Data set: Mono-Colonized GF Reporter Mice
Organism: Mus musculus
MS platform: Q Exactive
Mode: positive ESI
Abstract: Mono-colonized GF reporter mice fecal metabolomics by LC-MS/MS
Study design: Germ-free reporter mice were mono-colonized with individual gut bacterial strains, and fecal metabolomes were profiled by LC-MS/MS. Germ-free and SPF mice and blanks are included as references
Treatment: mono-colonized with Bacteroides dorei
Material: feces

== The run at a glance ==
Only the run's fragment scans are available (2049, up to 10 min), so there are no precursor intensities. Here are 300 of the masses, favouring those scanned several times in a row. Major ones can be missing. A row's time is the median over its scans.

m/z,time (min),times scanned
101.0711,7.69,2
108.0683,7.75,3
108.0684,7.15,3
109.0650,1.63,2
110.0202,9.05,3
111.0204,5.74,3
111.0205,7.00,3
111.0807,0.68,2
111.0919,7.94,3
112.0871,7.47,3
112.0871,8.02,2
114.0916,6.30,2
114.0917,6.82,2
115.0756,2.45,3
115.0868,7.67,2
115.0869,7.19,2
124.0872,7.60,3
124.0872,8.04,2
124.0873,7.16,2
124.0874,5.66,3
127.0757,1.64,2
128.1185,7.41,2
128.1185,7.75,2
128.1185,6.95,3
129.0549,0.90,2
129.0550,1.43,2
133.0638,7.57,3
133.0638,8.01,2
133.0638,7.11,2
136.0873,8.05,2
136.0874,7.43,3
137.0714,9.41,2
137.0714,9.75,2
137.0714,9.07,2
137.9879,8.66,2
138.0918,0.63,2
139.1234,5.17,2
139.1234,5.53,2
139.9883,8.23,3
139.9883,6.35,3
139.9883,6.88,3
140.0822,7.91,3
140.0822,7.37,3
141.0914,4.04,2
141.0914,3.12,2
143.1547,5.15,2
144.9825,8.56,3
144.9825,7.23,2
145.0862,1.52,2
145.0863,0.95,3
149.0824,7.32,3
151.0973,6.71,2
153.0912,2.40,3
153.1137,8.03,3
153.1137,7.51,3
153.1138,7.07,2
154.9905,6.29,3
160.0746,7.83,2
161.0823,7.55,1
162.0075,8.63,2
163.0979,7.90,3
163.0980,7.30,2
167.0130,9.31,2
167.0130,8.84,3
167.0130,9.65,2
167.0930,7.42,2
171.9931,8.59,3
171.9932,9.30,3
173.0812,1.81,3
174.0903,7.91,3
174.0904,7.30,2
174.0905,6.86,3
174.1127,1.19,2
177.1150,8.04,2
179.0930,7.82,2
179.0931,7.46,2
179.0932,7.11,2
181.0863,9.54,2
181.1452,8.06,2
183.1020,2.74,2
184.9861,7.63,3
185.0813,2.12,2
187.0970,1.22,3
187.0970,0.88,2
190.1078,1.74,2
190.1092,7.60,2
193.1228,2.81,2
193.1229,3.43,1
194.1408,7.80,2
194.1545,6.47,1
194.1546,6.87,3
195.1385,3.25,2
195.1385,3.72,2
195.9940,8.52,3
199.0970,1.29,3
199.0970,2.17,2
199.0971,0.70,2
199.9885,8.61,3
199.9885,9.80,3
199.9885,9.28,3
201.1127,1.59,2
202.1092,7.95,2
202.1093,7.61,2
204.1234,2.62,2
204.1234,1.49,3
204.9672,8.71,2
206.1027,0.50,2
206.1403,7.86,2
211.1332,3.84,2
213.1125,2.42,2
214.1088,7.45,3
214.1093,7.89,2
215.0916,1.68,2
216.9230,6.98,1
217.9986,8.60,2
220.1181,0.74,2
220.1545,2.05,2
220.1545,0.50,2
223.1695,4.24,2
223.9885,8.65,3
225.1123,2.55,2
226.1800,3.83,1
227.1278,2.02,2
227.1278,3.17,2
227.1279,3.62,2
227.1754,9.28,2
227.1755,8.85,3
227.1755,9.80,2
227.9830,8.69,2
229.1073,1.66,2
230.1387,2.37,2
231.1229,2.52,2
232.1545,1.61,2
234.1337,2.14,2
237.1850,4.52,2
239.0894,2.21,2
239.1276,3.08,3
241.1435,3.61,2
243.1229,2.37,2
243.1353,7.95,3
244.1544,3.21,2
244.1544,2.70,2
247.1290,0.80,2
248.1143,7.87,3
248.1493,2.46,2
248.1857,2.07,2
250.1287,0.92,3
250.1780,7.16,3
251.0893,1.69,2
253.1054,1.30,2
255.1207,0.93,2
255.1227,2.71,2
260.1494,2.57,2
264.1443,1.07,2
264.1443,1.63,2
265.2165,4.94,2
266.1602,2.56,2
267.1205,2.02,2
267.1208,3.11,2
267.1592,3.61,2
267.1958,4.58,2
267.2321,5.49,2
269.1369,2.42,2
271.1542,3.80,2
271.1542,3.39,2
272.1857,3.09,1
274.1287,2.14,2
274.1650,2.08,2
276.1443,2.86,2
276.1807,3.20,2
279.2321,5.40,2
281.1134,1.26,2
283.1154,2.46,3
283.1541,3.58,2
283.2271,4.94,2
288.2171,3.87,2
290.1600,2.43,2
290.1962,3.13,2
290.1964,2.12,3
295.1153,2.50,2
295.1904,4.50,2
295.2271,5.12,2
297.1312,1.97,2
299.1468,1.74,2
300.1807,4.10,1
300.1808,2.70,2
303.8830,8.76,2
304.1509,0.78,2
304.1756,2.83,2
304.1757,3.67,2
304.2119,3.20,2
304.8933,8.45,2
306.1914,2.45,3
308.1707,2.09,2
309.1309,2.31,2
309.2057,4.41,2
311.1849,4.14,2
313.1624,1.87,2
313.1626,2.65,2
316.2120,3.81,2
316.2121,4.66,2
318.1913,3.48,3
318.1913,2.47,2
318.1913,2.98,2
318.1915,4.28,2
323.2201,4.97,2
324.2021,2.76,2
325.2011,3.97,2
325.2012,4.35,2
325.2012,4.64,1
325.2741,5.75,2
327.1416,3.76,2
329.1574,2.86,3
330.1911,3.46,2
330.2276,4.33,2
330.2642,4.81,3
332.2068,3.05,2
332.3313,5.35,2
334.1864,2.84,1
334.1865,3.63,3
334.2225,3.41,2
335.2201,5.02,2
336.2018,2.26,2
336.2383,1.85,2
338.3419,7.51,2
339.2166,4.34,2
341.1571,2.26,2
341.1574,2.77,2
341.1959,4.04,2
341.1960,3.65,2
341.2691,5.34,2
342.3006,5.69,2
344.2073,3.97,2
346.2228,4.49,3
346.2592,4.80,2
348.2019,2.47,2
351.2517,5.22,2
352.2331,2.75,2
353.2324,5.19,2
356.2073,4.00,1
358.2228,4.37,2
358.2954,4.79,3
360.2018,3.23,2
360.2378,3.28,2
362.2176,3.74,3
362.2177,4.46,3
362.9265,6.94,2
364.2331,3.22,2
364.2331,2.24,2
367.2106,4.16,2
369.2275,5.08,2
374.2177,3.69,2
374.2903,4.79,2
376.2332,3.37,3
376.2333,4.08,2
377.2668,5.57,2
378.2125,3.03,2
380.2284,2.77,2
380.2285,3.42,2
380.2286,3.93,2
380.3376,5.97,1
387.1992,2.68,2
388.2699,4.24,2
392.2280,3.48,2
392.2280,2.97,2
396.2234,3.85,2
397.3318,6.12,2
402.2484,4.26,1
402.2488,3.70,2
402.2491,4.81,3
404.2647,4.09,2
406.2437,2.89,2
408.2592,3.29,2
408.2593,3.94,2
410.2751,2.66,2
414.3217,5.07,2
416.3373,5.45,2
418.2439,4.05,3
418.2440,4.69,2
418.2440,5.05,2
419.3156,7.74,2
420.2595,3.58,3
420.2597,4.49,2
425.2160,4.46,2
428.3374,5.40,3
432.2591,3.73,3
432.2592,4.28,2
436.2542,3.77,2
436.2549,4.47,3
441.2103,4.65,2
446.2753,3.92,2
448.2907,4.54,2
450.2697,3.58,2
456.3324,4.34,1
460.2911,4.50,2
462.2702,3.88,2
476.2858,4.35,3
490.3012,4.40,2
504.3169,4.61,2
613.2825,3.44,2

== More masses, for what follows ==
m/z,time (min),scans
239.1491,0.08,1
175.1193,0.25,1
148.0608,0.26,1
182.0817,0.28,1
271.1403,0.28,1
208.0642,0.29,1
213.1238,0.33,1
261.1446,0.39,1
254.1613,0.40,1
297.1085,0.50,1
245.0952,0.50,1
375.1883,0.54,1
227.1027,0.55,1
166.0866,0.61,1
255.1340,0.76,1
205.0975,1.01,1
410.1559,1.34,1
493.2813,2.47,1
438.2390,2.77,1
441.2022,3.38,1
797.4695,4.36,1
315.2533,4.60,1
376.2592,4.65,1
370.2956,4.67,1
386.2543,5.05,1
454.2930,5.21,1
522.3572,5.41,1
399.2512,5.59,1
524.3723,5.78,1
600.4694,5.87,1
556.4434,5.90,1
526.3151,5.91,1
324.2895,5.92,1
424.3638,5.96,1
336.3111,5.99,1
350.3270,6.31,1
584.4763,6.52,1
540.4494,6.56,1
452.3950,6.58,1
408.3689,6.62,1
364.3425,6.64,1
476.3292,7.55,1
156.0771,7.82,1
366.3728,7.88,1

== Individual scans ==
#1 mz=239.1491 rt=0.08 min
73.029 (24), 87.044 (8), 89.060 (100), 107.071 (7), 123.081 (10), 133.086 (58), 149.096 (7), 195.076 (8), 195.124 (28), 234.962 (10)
Fragments: 195.124 C8H19O5+, 133.086 C6H13O3+, 107.071 C4H11O3+, 89.060 C4H9O2+, 87.044 C4H7O2+, 73.029 C3H5O2+. Likely pentaethylene glycol, OCCOCCOCCOCCOCCO (C10H22O6, [M+H]+). Estimated probability 0.84. Likely class: Organooxygen compounds.
Possible structures for C10H22O6 [M+H]+ (probability): pentaethylene glycol, OCCOCCOCCOCCOCCO, p=0.84 | other, p=0.16

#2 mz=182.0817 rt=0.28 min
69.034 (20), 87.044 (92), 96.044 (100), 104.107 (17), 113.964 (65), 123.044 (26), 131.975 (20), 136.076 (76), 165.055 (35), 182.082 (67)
Peaks explained: 96.044 C5H6NO+, 87.044 C4H7O2+. Tentatively Tyrosine, NC(Cc1ccc(O)cc1)C(=O)O (C9H11NO3, [M+H]+). Estimated probability 0.66.
Possible structures for C9H11NO3 [M+H]+ (probability): Tyrosine, NC(Cc1ccc(O)cc1)C(=O)O, p=0.66 | other, p=0.34

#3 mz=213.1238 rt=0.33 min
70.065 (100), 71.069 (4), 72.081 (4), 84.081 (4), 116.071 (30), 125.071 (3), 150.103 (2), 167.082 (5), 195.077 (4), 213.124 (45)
Fragments: 167.082 C8H11N2O2+, 116.071 C5H10NO2+, 70.065 C4H8N+. Likely Pro-Pro, O=C(O)C1CCCN1C(=O)C1CCCN1 or a close isomer (C10H16N2O3, [M+H]+). Estimated probability 0.72. Likely class: Carboxylic acids and derivatives.

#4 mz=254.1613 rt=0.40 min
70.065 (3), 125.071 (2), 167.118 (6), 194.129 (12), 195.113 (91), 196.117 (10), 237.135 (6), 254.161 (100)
[M+H]+ of C11H19N5O2; a weak lead is Verpacamide A, NC(N)=NCCCC1NC(=O)C2CCCN2C1=O or something close to it. Estimated probability 0.60.

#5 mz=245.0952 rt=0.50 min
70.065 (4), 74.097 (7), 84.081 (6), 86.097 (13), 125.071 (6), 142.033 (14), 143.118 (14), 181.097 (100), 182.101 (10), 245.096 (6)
[M+H]+ of C10H16N2O3S; a weak lead is Cyclo(L-Pro-OMet), C[S+]([O-])CCC1NC(=O)C2CCCN2C1=O or something close to it. Estimated probability 0.60.

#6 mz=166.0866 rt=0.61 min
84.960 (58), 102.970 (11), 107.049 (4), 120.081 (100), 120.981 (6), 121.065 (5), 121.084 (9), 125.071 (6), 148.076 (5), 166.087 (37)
Assigned product ions: 148.076 C9H10NO+, 121.065 C8H9O+, 120.081 C8H10N+. Likely Phenylalanine, NC(Cc1ccccc1)C(=O)O (C9H11NO2, [M+H]+). Estimated probability 0.87. Likely class: Carboxylic acids and derivatives.
Possible structures for C9H11NO2 [M+H]+ (probability): Phenylalanine, NC(Cc1ccccc1)C(=O)O, p=0.87 | other, p=0.13

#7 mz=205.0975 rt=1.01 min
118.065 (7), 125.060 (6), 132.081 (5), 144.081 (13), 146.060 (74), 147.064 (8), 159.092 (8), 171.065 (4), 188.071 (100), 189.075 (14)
[M+H]+ of Tryptophan (C11H12N2O2); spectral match. NC(Cc1c[nH]c2ccccc12)C(=O)O Could also be O=C(O)CNCc1c[nH]c2ccccc12.

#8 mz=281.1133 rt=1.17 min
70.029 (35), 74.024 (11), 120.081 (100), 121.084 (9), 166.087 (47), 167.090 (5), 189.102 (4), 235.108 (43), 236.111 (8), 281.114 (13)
Tentatively beta-aspartyl-phenylalanine, NC(CC(=O)NC(Cc1ccccc1)C(=O)O)C(=O)O (C13H16N2O5, [M+H]+). Estimated probability 0.62.
Possible structures for C13H16N2O5 [M+H]+ (probability): beta-aspartyl-phenylalanine, NC(CC(=O)NC(Cc1ccccc1)C(=O)O)C(=O)O, p=0.62 | Asp-Phe, NC(CC(=O)O)C(=O)NC(Cc1ccccc1)C(=O)O, p=0.05 | other, p=0.33

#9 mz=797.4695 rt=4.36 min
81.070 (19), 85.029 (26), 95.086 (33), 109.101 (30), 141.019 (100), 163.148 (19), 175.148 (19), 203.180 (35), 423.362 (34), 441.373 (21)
[M+H]+ of C42H68O14; a weak lead is Soyasaponin III, CC1(C)CC(O)C2(C)CCC3(C)C(=CCC4C5(C)CCC(OC6OC(C(=O)O)C(O)C(O)C6OC6OC(CO)C(O)C(O)C6O)C(C)(CO)C5CCC43C)C2C1 or something close to it. Estimated probability 0.52.
Possible structures for C42H68O14 [M+H]+ (probability): Soyasaponin III, CC1(C)CC(O)C2(C)CCC3(C)C(=CCC4C5(C)CCC(OC6OC(C(=O)O)C(O)C(O)C6OC6OC(CO)C(O)C(O)C6O)C(C)(CO)C5CCC43C)C2C1, p=0.29 | other, p=0.71

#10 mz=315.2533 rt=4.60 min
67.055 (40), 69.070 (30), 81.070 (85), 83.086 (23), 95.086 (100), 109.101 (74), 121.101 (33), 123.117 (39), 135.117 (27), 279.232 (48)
Assigned product ions: 109.101 C8H13+, 95.086 C7H11+, 81.070 C6H9+. A weak lead: FA 18:1;O2, C18H34O4, [M+H]+. Estimated probability 0.53.

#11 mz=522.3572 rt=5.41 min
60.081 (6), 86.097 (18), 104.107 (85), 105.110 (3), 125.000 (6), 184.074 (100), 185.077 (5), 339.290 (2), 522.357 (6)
[M+H]+ of LPC 18:1, C26H52NO7P (rule-based lipid annotation).

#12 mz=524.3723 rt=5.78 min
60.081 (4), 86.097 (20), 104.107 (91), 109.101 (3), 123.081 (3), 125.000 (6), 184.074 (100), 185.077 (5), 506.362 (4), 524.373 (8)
Assigned ions: 506.362 C26H53NO6P+, 184.074 C5H15NO4P+, 125.000 C2H6O4P+, 104.107 C5H14NO+, 86.097 C5H12N+. [M+H]+ of LPC 18:0, C26H54NO7P (rule-based lipid annotation). Branching and the place of the chain on the backbone are not determined.

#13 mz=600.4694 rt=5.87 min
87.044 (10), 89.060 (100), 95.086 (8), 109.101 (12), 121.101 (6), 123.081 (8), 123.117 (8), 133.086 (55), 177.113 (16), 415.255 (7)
Fragment formulas: 177.113 C8H17O4+, 133.086 C6H13O3+, 89.060 C4H9O2+. Likely Polidocanol, CCCCCCCCCCCCOCCOCCOCCOCCOCCOCCOCCOCCOCCO or a close isomer (C30H62O10, [M+NH4]+). Estimated probability 0.80.

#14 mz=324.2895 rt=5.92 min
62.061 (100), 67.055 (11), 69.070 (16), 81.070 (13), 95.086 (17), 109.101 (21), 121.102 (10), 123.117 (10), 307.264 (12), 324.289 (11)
Peaks explained: 109.101 C8H13+, 95.086 C7H11+, 62.061 C2H8NO+. Level 3: NAE 18:2 | C20H37NO2 | [M+H]+. Double-bond position and branching are not determined.

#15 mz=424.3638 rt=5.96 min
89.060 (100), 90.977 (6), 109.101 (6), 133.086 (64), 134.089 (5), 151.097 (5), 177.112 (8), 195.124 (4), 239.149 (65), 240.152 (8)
Likely Laureth-5, CCCCCCCCCCCCOCCOCCOCCOCCOCCO or a close isomer (C22H46O6, [M+NH4]+). Estimated probability 0.78.
Possible structures for C22H46O6 [M+NH4]+ (probability): Laureth-5, CCCCCCCCCCCCOCCOCCOCCOCCOCCO, p=0.49 | CCCCCCCCCCC(C)OCCOCCOCCOCCOCCO, p=0.17 | CCCCCCCCCC(CC)OCCOCCOCCOCCOCCO, p=0.09 | CCCCCCCC(CCCC)OCCOCCOCCOCCOCCO, p=0.04 | other, p=0.21

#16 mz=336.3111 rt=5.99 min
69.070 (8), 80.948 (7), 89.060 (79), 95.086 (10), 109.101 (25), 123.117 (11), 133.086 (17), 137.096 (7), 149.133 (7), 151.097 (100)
Assigned product ions: 151.097 C6H15O4+, 149.133 C11H17+, 123.117 C9H15+, 109.101 C8H13+, 95.086 C7H11+, 69.070 C5H9+. [M+NH4]+ of C18H38O4; a weak lead is Triethylene Glycol Monododecyl Ether, CCCCCCCCCCCCOCCOCCOCCO or something close to it. Estimated probability 0.51. Likely class: Organooxygen compounds.

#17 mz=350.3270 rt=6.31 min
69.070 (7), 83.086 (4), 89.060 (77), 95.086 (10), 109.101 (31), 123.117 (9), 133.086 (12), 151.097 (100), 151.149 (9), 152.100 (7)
[M+NH4]+ of C19H40O4; a weak lead is 2-[2-(2-tridecoxyethoxy)ethoxy]ethanol, CCCCCCCCCCCCCOCCOCCOCCO or something close to it. Estimated probability 0.51. Likely class: Organooxygen compounds.
Possible structures for C19H40O4 [M+NH4]+ (probability): 2-[2-(2-tridecoxyethoxy)ethoxy]ethanol, CCCCCCCCCCCCCOCCOCCOCCO, p=0.38 | 2-[2-(2-tridecan-2-yloxyethoxy)ethoxy]ethanol, CCCCCCCCCCCC(C)OCCOCCOCCO, p=0.05 | 2-[2-[2-(11-methyldodecoxy)ethoxy]ethoxy]ethanol, CC(C)CCCCCCCCCCOCCOCCOCCO, p=0.04 | other, p=0.53

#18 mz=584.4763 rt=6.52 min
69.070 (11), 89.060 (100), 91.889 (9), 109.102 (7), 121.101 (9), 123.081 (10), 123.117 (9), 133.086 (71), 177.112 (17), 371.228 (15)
Fragments: 177.112 C8H17O4+, 133.086 C6H13O3+, 89.060 C4H9O2+. [M+NH4]+ of C30H62O9; a weak lead is CCCCCCCCCCCCCCOCCOCCOCCOCCOCCOCCOCCOCCO or something close to it. Estimated probability 0.56.

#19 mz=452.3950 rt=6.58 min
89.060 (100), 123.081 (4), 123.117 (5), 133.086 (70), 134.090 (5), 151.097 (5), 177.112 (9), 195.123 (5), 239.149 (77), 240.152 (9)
Likely CCCCCCCCCCCCCCOCCOCCOCCOCCOCCO or a close isomer (C24H50O6, [M+NH4]+). Estimated probability 0.73. Likely class: Organooxygen compounds.

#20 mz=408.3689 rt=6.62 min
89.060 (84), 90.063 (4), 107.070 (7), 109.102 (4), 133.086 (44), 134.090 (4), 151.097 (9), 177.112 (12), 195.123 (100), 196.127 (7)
Peaks explained: 195.123 C8H19O5+, 151.097 C6H15O4+, 107.070 C4H11O3+. [M+NH4]+ of C22H46O5; a weak lead is 2-[2-[2-(2-tetradecoxyethoxy)ethoxy]ethoxy]ethanol, CCCCCCCCCCCCCCOCCOCCOCCOCCO or something close to it. Estimated probability 0.63. Likely class: Organooxygen compounds.

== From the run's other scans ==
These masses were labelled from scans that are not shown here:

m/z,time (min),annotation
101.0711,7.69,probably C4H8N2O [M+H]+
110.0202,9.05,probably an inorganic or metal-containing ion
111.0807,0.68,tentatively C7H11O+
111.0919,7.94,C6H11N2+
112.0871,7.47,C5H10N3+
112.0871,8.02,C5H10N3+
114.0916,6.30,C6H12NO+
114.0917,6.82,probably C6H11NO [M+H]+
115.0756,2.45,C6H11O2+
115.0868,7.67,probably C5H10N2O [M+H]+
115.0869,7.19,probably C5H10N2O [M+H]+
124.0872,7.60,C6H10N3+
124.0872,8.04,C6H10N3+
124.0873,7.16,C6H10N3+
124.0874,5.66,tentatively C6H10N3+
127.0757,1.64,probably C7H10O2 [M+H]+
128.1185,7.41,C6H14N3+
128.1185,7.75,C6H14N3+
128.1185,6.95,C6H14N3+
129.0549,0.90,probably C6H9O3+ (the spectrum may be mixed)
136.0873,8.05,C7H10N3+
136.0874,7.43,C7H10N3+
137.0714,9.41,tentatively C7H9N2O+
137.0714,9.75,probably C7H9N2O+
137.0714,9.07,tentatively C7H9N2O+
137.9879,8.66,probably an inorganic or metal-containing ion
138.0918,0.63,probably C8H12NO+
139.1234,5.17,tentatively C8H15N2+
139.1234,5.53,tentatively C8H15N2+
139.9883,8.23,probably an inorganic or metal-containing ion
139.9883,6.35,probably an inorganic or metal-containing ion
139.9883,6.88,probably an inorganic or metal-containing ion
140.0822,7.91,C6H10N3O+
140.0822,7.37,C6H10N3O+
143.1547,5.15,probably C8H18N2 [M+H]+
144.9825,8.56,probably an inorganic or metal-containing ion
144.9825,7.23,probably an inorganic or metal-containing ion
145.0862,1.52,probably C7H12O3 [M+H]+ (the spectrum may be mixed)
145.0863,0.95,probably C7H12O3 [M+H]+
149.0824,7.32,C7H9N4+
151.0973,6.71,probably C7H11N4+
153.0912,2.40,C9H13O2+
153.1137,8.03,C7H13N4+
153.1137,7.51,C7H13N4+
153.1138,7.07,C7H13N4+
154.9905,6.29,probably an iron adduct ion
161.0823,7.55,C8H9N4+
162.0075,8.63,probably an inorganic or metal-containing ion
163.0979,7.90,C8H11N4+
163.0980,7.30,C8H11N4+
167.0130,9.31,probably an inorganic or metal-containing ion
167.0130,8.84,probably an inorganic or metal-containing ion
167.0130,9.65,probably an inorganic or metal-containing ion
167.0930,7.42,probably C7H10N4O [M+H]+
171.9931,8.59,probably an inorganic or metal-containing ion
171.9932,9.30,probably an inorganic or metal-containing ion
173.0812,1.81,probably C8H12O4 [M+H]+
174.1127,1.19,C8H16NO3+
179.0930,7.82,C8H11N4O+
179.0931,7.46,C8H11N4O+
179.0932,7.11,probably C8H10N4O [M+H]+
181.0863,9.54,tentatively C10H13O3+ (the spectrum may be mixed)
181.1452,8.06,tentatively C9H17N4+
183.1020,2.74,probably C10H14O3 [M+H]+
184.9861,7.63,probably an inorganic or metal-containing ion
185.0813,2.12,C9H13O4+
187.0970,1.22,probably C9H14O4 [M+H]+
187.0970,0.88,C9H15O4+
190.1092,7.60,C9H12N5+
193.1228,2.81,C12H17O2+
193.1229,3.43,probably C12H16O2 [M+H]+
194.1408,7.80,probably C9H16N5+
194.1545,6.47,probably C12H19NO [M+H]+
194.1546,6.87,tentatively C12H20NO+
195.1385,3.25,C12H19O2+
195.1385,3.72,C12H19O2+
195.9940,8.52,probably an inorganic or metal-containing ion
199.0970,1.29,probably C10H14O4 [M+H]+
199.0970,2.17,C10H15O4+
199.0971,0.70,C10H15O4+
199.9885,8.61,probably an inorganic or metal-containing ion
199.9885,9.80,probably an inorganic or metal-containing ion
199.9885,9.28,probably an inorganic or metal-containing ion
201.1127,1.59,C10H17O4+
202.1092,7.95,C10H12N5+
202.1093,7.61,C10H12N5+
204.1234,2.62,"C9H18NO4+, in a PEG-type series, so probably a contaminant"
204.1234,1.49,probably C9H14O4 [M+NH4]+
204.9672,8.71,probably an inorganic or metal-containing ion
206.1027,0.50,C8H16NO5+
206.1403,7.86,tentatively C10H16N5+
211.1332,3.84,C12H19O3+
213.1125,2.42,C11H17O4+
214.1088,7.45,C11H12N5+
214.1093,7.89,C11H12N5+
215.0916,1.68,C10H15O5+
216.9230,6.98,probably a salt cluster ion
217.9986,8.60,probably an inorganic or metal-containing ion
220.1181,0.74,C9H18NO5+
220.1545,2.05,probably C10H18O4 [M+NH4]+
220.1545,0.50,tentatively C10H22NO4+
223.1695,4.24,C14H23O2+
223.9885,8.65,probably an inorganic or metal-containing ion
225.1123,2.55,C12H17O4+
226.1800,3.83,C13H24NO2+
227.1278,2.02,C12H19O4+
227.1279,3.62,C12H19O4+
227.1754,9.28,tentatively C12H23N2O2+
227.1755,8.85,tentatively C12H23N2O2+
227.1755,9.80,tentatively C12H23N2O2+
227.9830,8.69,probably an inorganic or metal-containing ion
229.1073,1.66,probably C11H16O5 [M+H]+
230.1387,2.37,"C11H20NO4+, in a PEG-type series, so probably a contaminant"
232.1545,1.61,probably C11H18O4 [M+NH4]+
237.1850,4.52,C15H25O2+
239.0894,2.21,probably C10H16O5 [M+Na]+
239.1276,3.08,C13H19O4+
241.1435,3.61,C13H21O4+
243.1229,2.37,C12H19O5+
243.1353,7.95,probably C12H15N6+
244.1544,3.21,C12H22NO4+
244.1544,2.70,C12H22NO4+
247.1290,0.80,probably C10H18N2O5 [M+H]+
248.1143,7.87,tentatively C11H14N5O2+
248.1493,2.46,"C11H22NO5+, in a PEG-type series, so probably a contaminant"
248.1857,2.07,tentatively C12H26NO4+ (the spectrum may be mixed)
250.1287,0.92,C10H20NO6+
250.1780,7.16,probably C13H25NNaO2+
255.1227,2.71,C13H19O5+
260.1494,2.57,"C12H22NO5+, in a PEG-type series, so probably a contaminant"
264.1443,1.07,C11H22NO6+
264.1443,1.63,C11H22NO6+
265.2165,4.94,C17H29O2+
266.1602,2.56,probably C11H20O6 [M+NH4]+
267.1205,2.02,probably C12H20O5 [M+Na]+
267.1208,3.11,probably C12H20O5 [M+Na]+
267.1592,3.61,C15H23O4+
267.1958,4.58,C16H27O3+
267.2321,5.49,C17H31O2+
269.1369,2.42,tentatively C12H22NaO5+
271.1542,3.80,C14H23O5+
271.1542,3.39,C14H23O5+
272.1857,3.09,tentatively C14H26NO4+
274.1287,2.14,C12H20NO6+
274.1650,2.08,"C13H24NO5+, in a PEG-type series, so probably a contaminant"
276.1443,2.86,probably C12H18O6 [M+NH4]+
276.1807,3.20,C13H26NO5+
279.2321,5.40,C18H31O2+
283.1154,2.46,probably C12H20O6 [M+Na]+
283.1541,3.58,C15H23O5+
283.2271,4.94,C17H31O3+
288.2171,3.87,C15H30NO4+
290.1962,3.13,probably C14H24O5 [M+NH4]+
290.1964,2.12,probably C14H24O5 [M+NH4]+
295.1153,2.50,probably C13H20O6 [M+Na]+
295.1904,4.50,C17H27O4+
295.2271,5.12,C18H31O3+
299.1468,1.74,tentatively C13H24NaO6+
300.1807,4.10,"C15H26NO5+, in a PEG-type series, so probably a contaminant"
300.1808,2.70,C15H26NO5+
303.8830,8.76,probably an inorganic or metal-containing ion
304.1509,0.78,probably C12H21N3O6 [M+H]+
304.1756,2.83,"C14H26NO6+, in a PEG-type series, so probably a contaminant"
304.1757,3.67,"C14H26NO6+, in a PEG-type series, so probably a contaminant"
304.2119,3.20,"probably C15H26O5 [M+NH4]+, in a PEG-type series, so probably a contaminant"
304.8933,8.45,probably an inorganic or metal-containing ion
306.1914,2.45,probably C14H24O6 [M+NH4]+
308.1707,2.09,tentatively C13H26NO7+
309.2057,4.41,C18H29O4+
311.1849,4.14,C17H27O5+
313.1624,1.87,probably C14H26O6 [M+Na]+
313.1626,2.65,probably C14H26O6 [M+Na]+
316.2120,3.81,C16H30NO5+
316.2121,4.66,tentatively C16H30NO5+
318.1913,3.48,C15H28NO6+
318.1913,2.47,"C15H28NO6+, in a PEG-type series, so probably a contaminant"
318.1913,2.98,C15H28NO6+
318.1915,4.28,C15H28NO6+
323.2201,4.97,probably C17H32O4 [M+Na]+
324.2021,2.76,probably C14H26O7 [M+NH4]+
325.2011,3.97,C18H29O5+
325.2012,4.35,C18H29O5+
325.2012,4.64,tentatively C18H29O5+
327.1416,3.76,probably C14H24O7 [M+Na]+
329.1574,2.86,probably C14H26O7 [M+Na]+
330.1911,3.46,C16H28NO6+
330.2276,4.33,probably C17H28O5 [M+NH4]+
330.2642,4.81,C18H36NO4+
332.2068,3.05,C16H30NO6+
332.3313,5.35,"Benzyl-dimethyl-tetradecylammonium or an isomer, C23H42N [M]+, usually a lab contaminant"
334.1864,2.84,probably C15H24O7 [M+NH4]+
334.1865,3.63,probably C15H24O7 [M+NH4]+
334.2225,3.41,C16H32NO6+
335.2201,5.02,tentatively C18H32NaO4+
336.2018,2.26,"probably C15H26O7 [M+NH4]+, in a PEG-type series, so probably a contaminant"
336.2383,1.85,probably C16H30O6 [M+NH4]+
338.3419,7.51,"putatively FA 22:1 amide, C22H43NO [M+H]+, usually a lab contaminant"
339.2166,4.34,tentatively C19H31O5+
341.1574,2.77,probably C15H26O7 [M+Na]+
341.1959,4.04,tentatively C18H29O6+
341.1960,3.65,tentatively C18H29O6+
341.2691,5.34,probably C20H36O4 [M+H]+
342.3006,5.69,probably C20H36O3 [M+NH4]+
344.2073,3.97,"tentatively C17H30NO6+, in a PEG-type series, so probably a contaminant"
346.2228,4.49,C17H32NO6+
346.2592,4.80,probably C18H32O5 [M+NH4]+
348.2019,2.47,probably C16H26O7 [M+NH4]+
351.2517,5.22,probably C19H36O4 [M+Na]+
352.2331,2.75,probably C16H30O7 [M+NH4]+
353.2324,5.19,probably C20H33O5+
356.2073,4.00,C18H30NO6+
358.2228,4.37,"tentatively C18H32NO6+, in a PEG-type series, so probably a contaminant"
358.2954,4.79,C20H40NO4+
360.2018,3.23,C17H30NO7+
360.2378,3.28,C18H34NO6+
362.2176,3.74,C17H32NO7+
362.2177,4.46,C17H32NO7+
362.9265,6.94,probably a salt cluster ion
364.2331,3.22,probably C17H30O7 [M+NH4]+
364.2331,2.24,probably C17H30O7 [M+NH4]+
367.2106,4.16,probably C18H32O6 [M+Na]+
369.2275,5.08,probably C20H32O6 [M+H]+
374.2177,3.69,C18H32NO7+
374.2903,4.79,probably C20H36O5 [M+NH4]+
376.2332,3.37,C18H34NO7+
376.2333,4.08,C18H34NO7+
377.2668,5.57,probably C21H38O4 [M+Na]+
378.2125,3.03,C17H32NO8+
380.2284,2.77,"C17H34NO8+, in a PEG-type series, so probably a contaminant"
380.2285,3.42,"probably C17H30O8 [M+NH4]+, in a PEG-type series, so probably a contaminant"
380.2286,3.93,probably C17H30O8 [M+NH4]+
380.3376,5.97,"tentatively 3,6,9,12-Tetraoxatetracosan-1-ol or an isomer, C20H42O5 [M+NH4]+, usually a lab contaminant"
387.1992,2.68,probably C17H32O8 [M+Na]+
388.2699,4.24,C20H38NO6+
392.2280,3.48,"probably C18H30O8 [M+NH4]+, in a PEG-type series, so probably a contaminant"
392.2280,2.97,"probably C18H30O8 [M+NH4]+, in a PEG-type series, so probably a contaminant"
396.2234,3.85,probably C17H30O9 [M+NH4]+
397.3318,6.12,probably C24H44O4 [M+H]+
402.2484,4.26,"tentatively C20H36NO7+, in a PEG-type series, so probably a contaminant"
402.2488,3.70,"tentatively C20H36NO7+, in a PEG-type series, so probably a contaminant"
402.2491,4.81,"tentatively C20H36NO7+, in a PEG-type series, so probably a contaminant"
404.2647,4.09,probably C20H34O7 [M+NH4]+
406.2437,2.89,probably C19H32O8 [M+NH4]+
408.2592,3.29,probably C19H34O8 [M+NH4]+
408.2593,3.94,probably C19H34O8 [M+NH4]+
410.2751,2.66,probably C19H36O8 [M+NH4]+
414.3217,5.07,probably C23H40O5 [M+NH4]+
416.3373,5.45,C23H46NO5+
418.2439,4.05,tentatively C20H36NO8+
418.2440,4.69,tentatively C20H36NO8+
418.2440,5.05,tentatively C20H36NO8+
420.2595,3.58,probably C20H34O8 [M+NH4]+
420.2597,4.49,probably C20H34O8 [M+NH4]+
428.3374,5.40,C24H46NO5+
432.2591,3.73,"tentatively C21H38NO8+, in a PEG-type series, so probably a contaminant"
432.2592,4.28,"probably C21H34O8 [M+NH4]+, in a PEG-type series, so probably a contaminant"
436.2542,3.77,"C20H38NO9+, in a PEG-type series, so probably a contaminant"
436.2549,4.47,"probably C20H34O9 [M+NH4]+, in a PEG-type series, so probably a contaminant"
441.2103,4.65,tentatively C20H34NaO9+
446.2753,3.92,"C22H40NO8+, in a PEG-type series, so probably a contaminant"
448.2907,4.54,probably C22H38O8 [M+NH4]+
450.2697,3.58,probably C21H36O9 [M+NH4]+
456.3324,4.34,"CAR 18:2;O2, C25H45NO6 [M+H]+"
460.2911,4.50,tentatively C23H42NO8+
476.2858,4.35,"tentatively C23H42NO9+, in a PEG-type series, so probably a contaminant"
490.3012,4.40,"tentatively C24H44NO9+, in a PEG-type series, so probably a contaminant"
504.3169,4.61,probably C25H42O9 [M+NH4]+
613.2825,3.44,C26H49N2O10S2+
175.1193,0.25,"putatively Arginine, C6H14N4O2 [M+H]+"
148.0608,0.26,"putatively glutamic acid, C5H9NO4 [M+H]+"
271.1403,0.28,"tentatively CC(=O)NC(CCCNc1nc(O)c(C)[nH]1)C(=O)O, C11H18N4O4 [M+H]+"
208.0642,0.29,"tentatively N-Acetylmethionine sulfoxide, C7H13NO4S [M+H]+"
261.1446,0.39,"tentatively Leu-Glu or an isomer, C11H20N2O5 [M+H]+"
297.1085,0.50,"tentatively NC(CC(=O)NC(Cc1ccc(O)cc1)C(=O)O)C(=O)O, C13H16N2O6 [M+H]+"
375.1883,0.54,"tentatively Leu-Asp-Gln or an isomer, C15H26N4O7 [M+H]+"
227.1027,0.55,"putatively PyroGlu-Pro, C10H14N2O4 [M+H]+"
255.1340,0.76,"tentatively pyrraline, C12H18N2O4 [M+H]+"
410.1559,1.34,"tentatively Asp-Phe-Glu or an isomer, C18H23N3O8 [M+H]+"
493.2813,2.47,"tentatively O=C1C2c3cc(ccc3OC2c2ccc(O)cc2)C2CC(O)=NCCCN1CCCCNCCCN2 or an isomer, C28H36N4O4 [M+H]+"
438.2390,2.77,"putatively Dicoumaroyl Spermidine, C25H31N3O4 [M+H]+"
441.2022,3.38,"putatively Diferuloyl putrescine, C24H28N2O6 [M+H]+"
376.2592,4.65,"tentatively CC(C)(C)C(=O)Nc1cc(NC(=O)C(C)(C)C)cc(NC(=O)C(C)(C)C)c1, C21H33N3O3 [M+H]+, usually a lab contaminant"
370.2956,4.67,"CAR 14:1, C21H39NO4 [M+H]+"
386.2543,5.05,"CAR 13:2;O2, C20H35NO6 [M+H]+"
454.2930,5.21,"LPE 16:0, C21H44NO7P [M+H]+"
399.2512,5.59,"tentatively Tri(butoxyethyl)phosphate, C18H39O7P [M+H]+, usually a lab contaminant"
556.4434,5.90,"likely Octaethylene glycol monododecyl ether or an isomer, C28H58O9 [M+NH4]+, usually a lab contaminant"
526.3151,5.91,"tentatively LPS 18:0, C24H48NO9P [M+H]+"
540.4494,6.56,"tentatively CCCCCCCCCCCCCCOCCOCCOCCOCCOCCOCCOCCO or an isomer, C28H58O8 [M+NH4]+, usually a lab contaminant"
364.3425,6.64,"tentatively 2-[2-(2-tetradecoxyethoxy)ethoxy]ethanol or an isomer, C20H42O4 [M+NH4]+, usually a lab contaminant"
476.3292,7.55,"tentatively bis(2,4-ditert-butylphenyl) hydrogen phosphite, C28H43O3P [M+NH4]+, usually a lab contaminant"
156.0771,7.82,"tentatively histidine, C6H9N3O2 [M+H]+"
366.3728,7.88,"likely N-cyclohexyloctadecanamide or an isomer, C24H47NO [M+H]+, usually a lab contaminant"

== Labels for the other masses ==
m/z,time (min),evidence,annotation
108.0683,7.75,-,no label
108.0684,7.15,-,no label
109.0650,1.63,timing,probably [M+H-H2O]+ of the molecule that gives 127.0757 (C7H10O2)
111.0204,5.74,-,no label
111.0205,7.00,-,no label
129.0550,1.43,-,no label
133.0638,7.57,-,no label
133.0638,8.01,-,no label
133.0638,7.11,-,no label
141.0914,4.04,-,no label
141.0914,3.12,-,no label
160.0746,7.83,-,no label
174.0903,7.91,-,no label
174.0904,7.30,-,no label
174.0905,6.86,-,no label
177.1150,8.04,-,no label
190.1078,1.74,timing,probably [M+NH4]+ of the molecule that gives 173.0812 (C8H12O4)
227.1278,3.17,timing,probably [M+H-H2O]+ of the molecule that gives 267.1208 (C12H20O5)
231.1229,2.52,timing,probably [M+H-H2O]+ of the molecule that gives 266.1602 (C11H20O6)
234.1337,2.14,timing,probably [M+NH4]+ of the molecule that gives 239.0894 (C10H16O5)
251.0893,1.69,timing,probably [M+Na]+ of the molecule that gives 229.1073 (C11H16O5)
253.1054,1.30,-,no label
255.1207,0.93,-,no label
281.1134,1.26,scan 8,"tentatively beta-aspartyl-phenylalanine, C13H16N2O5 [M+H]+"
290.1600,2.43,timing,probably [M+NH4]+ of the molecule that gives 295.1153 (C13H20O6)
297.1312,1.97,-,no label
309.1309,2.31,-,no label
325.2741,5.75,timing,probably [M+H]+ of the molecule that gives 342.3006 (C20H36O3)
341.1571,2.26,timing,"probably [M+Na]+ of the molecule that gives 336.2018 (C15H26O7), in a PEG-type series, so probably a contaminant"
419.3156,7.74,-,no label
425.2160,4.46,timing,probably [M+Na]+ of the molecule that gives 420.2597 (C20H34O8)
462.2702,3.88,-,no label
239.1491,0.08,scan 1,"likely pentaethylene glycol, C10H22O6 [M+H]+, usually a lab contaminant"
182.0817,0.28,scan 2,"tentatively Tyrosine, C9H11NO3 [M+H]+"
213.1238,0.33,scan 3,"likely Pro-Pro or an isomer, C10H16N2O3 [M+H]+"
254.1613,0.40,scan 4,"tentatively Verpacamide A or an isomer, C11H19N5O2 [M+H]+"
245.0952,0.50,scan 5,"tentatively Cyclo(L-Pro-OMet) or an isomer, C10H16N2O3S [M+H]+"
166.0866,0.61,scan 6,"likely Phenylalanine, C9H11NO2 [M+H]+"
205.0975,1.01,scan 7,"putatively Tryptophan or an isomer, C11H12N2O2 [M+H]+"
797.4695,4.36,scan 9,"tentatively Soyasaponin III or an isomer, C42H68O14 [M+H]+"
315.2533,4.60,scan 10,"tentatively FA 18:1;O2, C18H34O4 [M+H]+"
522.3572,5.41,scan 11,"LPC 18:1, C26H52NO7P [M+H]+"
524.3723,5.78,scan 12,"LPC 18:0, C26H54NO7P [M+H]+"
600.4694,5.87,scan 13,"likely Polidocanol or an isomer, C30H62O10 [M+NH4]+, usually a lab contaminant"
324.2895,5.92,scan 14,"NAE 18:2, C20H37NO2 [M+H]+"
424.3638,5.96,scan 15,"likely Laureth-5 or an isomer, C22H46O6 [M+NH4]+, usually a lab contaminant"
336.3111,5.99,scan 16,"tentatively Triethylene Glycol Monododecyl Ether or an isomer, C18H38O4 [M+NH4]+, usually a lab contaminant"
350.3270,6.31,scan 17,"tentatively 2-[2-(2-tridecoxyethoxy)ethoxy]ethanol or an isomer, C19H40O4 [M+NH4]+, usually a lab contaminant"
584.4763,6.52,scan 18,"tentatively CCCCCCCCCCCCCCOCCOCCOCCOCCOCCOCCOCCOCCO or an isomer, C30H62O9 [M+NH4]+, usually a lab contaminant"
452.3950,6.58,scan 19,"likely CCCCCCCCCCCCCCOCCOCCOCCOCCOCCO or an isomer, C24H50O6 [M+NH4]+, usually a lab contaminant"
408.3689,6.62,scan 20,"tentatively 2-[2-[2-(2-tetradecoxyethoxy)ethoxy]ethoxy]ethanol or an isomer, C22H46O5 [M+NH4]+, usually a lab contaminant"

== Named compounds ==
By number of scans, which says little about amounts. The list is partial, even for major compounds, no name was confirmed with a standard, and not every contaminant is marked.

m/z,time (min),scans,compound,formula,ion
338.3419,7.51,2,"putatively FA 22:1 amide, usually a lab contaminant",C22H43NO,[M+H]+
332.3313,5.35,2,"Benzyl-dimethyl-tetradecylammonium or an isomer, usually a lab contaminant",C23H42N,[M]+
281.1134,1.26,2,tentatively beta-aspartyl-phenylalanine,C13H16N2O5,[M+H]+
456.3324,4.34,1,CAR 18:2;O2,C25H45NO6,[M+H]+
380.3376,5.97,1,"tentatively 3,6,9,12-Tetraoxatetracosan-1-ol or an isomer, usually a lab contaminant",C20H42O5,[M+NH4]+
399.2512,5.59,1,"tentatively Tri(butoxyethyl)phosphate, usually a lab contaminant",C18H39O7P,[M+H]+
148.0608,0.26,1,putatively glutamic acid,C5H9NO4,[M+H]+
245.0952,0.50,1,tentatively Cyclo(L-Pro-OMet) or an isomer,C10H16N2O3S,[M+H]+
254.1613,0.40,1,tentatively Verpacamide A or an isomer,C11H19N5O2,[M+H]+
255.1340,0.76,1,tentatively pyrraline,C12H18N2O4,[M+H]+
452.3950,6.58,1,"likely CCCCCCCCCCCCCCOCCOCCOCCOCCOCCO or an isomer, usually a lab contaminant",C24H50O6,[M+NH4]+
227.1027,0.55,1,putatively PyroGlu-Pro,C10H14N2O4,[M+H]+
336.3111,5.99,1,"tentatively Triethylene Glycol Monododecyl Ether or an isomer, usually a lab contaminant",C18H38O4,[M+NH4]+
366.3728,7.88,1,"likely N-cyclohexyloctadecanamide or an isomer, usually a lab contaminant",C24H47NO,[M+H]+
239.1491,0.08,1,"likely pentaethylene glycol, usually a lab contaminant",C10H22O6,[M+H]+
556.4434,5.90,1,"likely Octaethylene glycol monododecyl ether or an isomer, usually a lab contaminant",C28H58O9,[M+NH4]+
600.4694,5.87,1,"likely Polidocanol or an isomer, usually a lab contaminant",C30H62O10,[M+NH4]+
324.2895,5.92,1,NAE 18:2,C20H37NO2,[M+H]+
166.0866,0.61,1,likely Phenylalanine,C9H11NO2,[M+H]+
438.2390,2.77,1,putatively Dicoumaroyl Spermidine,C25H31N3O4,[M+H]+
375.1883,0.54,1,tentatively Leu-Asp-Gln or an isomer,C15H26N4O7,[M+H]+
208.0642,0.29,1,tentatively N-Acetylmethionine sulfoxide,C7H13NO4S,[M+H]+
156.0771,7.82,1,tentatively histidine,C6H9N3O2,[M+H]+
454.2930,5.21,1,LPE 16:0,C21H44NO7P,[M+H]+
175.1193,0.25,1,putatively Arginine,C6H14N4O2,[M+H]+
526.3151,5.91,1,tentatively LPS 18:0,C24H48NO9P,[M+H]+
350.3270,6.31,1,"tentatively 2-[2-(2-tridecoxyethoxy)ethoxy]ethanol or an isomer, usually a lab contaminant",C19H40O4,[M+NH4]+
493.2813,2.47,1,tentatively O=C1C2c3cc(ccc3OC2c2ccc(O)cc2)C2CC(O)=NCCCN1CCCCNCCCN2 or an isomer,C28H36N4O4,[M+H]+
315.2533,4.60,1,tentatively FA 18:1;O2,C18H34O4,[M+H]+
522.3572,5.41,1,LPC 18:1,C26H52NO7P,[M+H]+
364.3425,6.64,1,"tentatively 2-[2-(2-tetradecoxyethoxy)ethoxy]ethanol or an isomer, usually a lab contaminant",C20H42O4,[M+NH4]+
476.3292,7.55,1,"tentatively bis(2,4-ditert-butylphenyl) hydrogen phosphite, usually a lab contaminant",C28H43O3P,[M+NH4]+
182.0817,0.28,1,tentatively Tyrosine,C9H11NO3,[M+H]+
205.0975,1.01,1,putatively Tryptophan or an isomer,C11H12N2O2,[M+H]+
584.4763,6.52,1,"tentatively CCCCCCCCCCCCCCOCCOCCOCCOCCOCCOCCOCCOCCO or an isomer, usually a lab contaminant",C30H62O9,[M+NH4]+
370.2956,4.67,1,CAR 14:1,C21H39NO4,[M+H]+
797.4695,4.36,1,tentatively Soyasaponin III or an isomer,C42H68O14,[M+H]+
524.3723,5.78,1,LPC 18:0,C26H54NO7P,[M+H]+
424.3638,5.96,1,"likely Laureth-5 or an isomer, usually a lab contaminant",C22H46O6,[M+NH4]+
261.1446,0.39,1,tentatively Leu-Glu or an isomer,C11H20N2O5,[M+H]+
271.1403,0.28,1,tentatively CC(=O)NC(CCCNc1nc(O)c(C)[nH]1)C(=O)O,C11H18N4O4,[M+H]+
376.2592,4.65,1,"tentatively CC(C)(C)C(=O)Nc1cc(NC(=O)C(C)(C)C)cc(NC(=O)C(C)(C)C)c1, usually a lab contaminant",C21H33N3O3,[M+H]+
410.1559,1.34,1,tentatively Asp-Phe-Glu or an isomer,C18H23N3O8,[M+H]+
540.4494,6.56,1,"tentatively CCCCCCCCCCCCCCOCCOCCOCCOCCOCCOCCOCCO or an isomer, usually a lab contaminant",C28H58O8,[M+NH4]+
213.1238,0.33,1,likely Pro-Pro or an isomer,C10H16N2O3,[M+H]+
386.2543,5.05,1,CAR 13:2;O2,C20H35NO6,[M+H]+
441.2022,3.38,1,putatively Diferuloyl putrescine,C24H28N2O6,[M+H]+
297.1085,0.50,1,tentatively NC(CC(=O)NC(Cc1ccc(O)cc1)C(=O)O)C(=O)O,C13H16N2O6,[M+H]+
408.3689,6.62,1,"tentatively 2-[2-[2-(2-tetradecoxyethoxy)ethoxy]ethoxy]ethanol or an isomer, usually a lab contaminant",C22H46O5,[M+NH4]+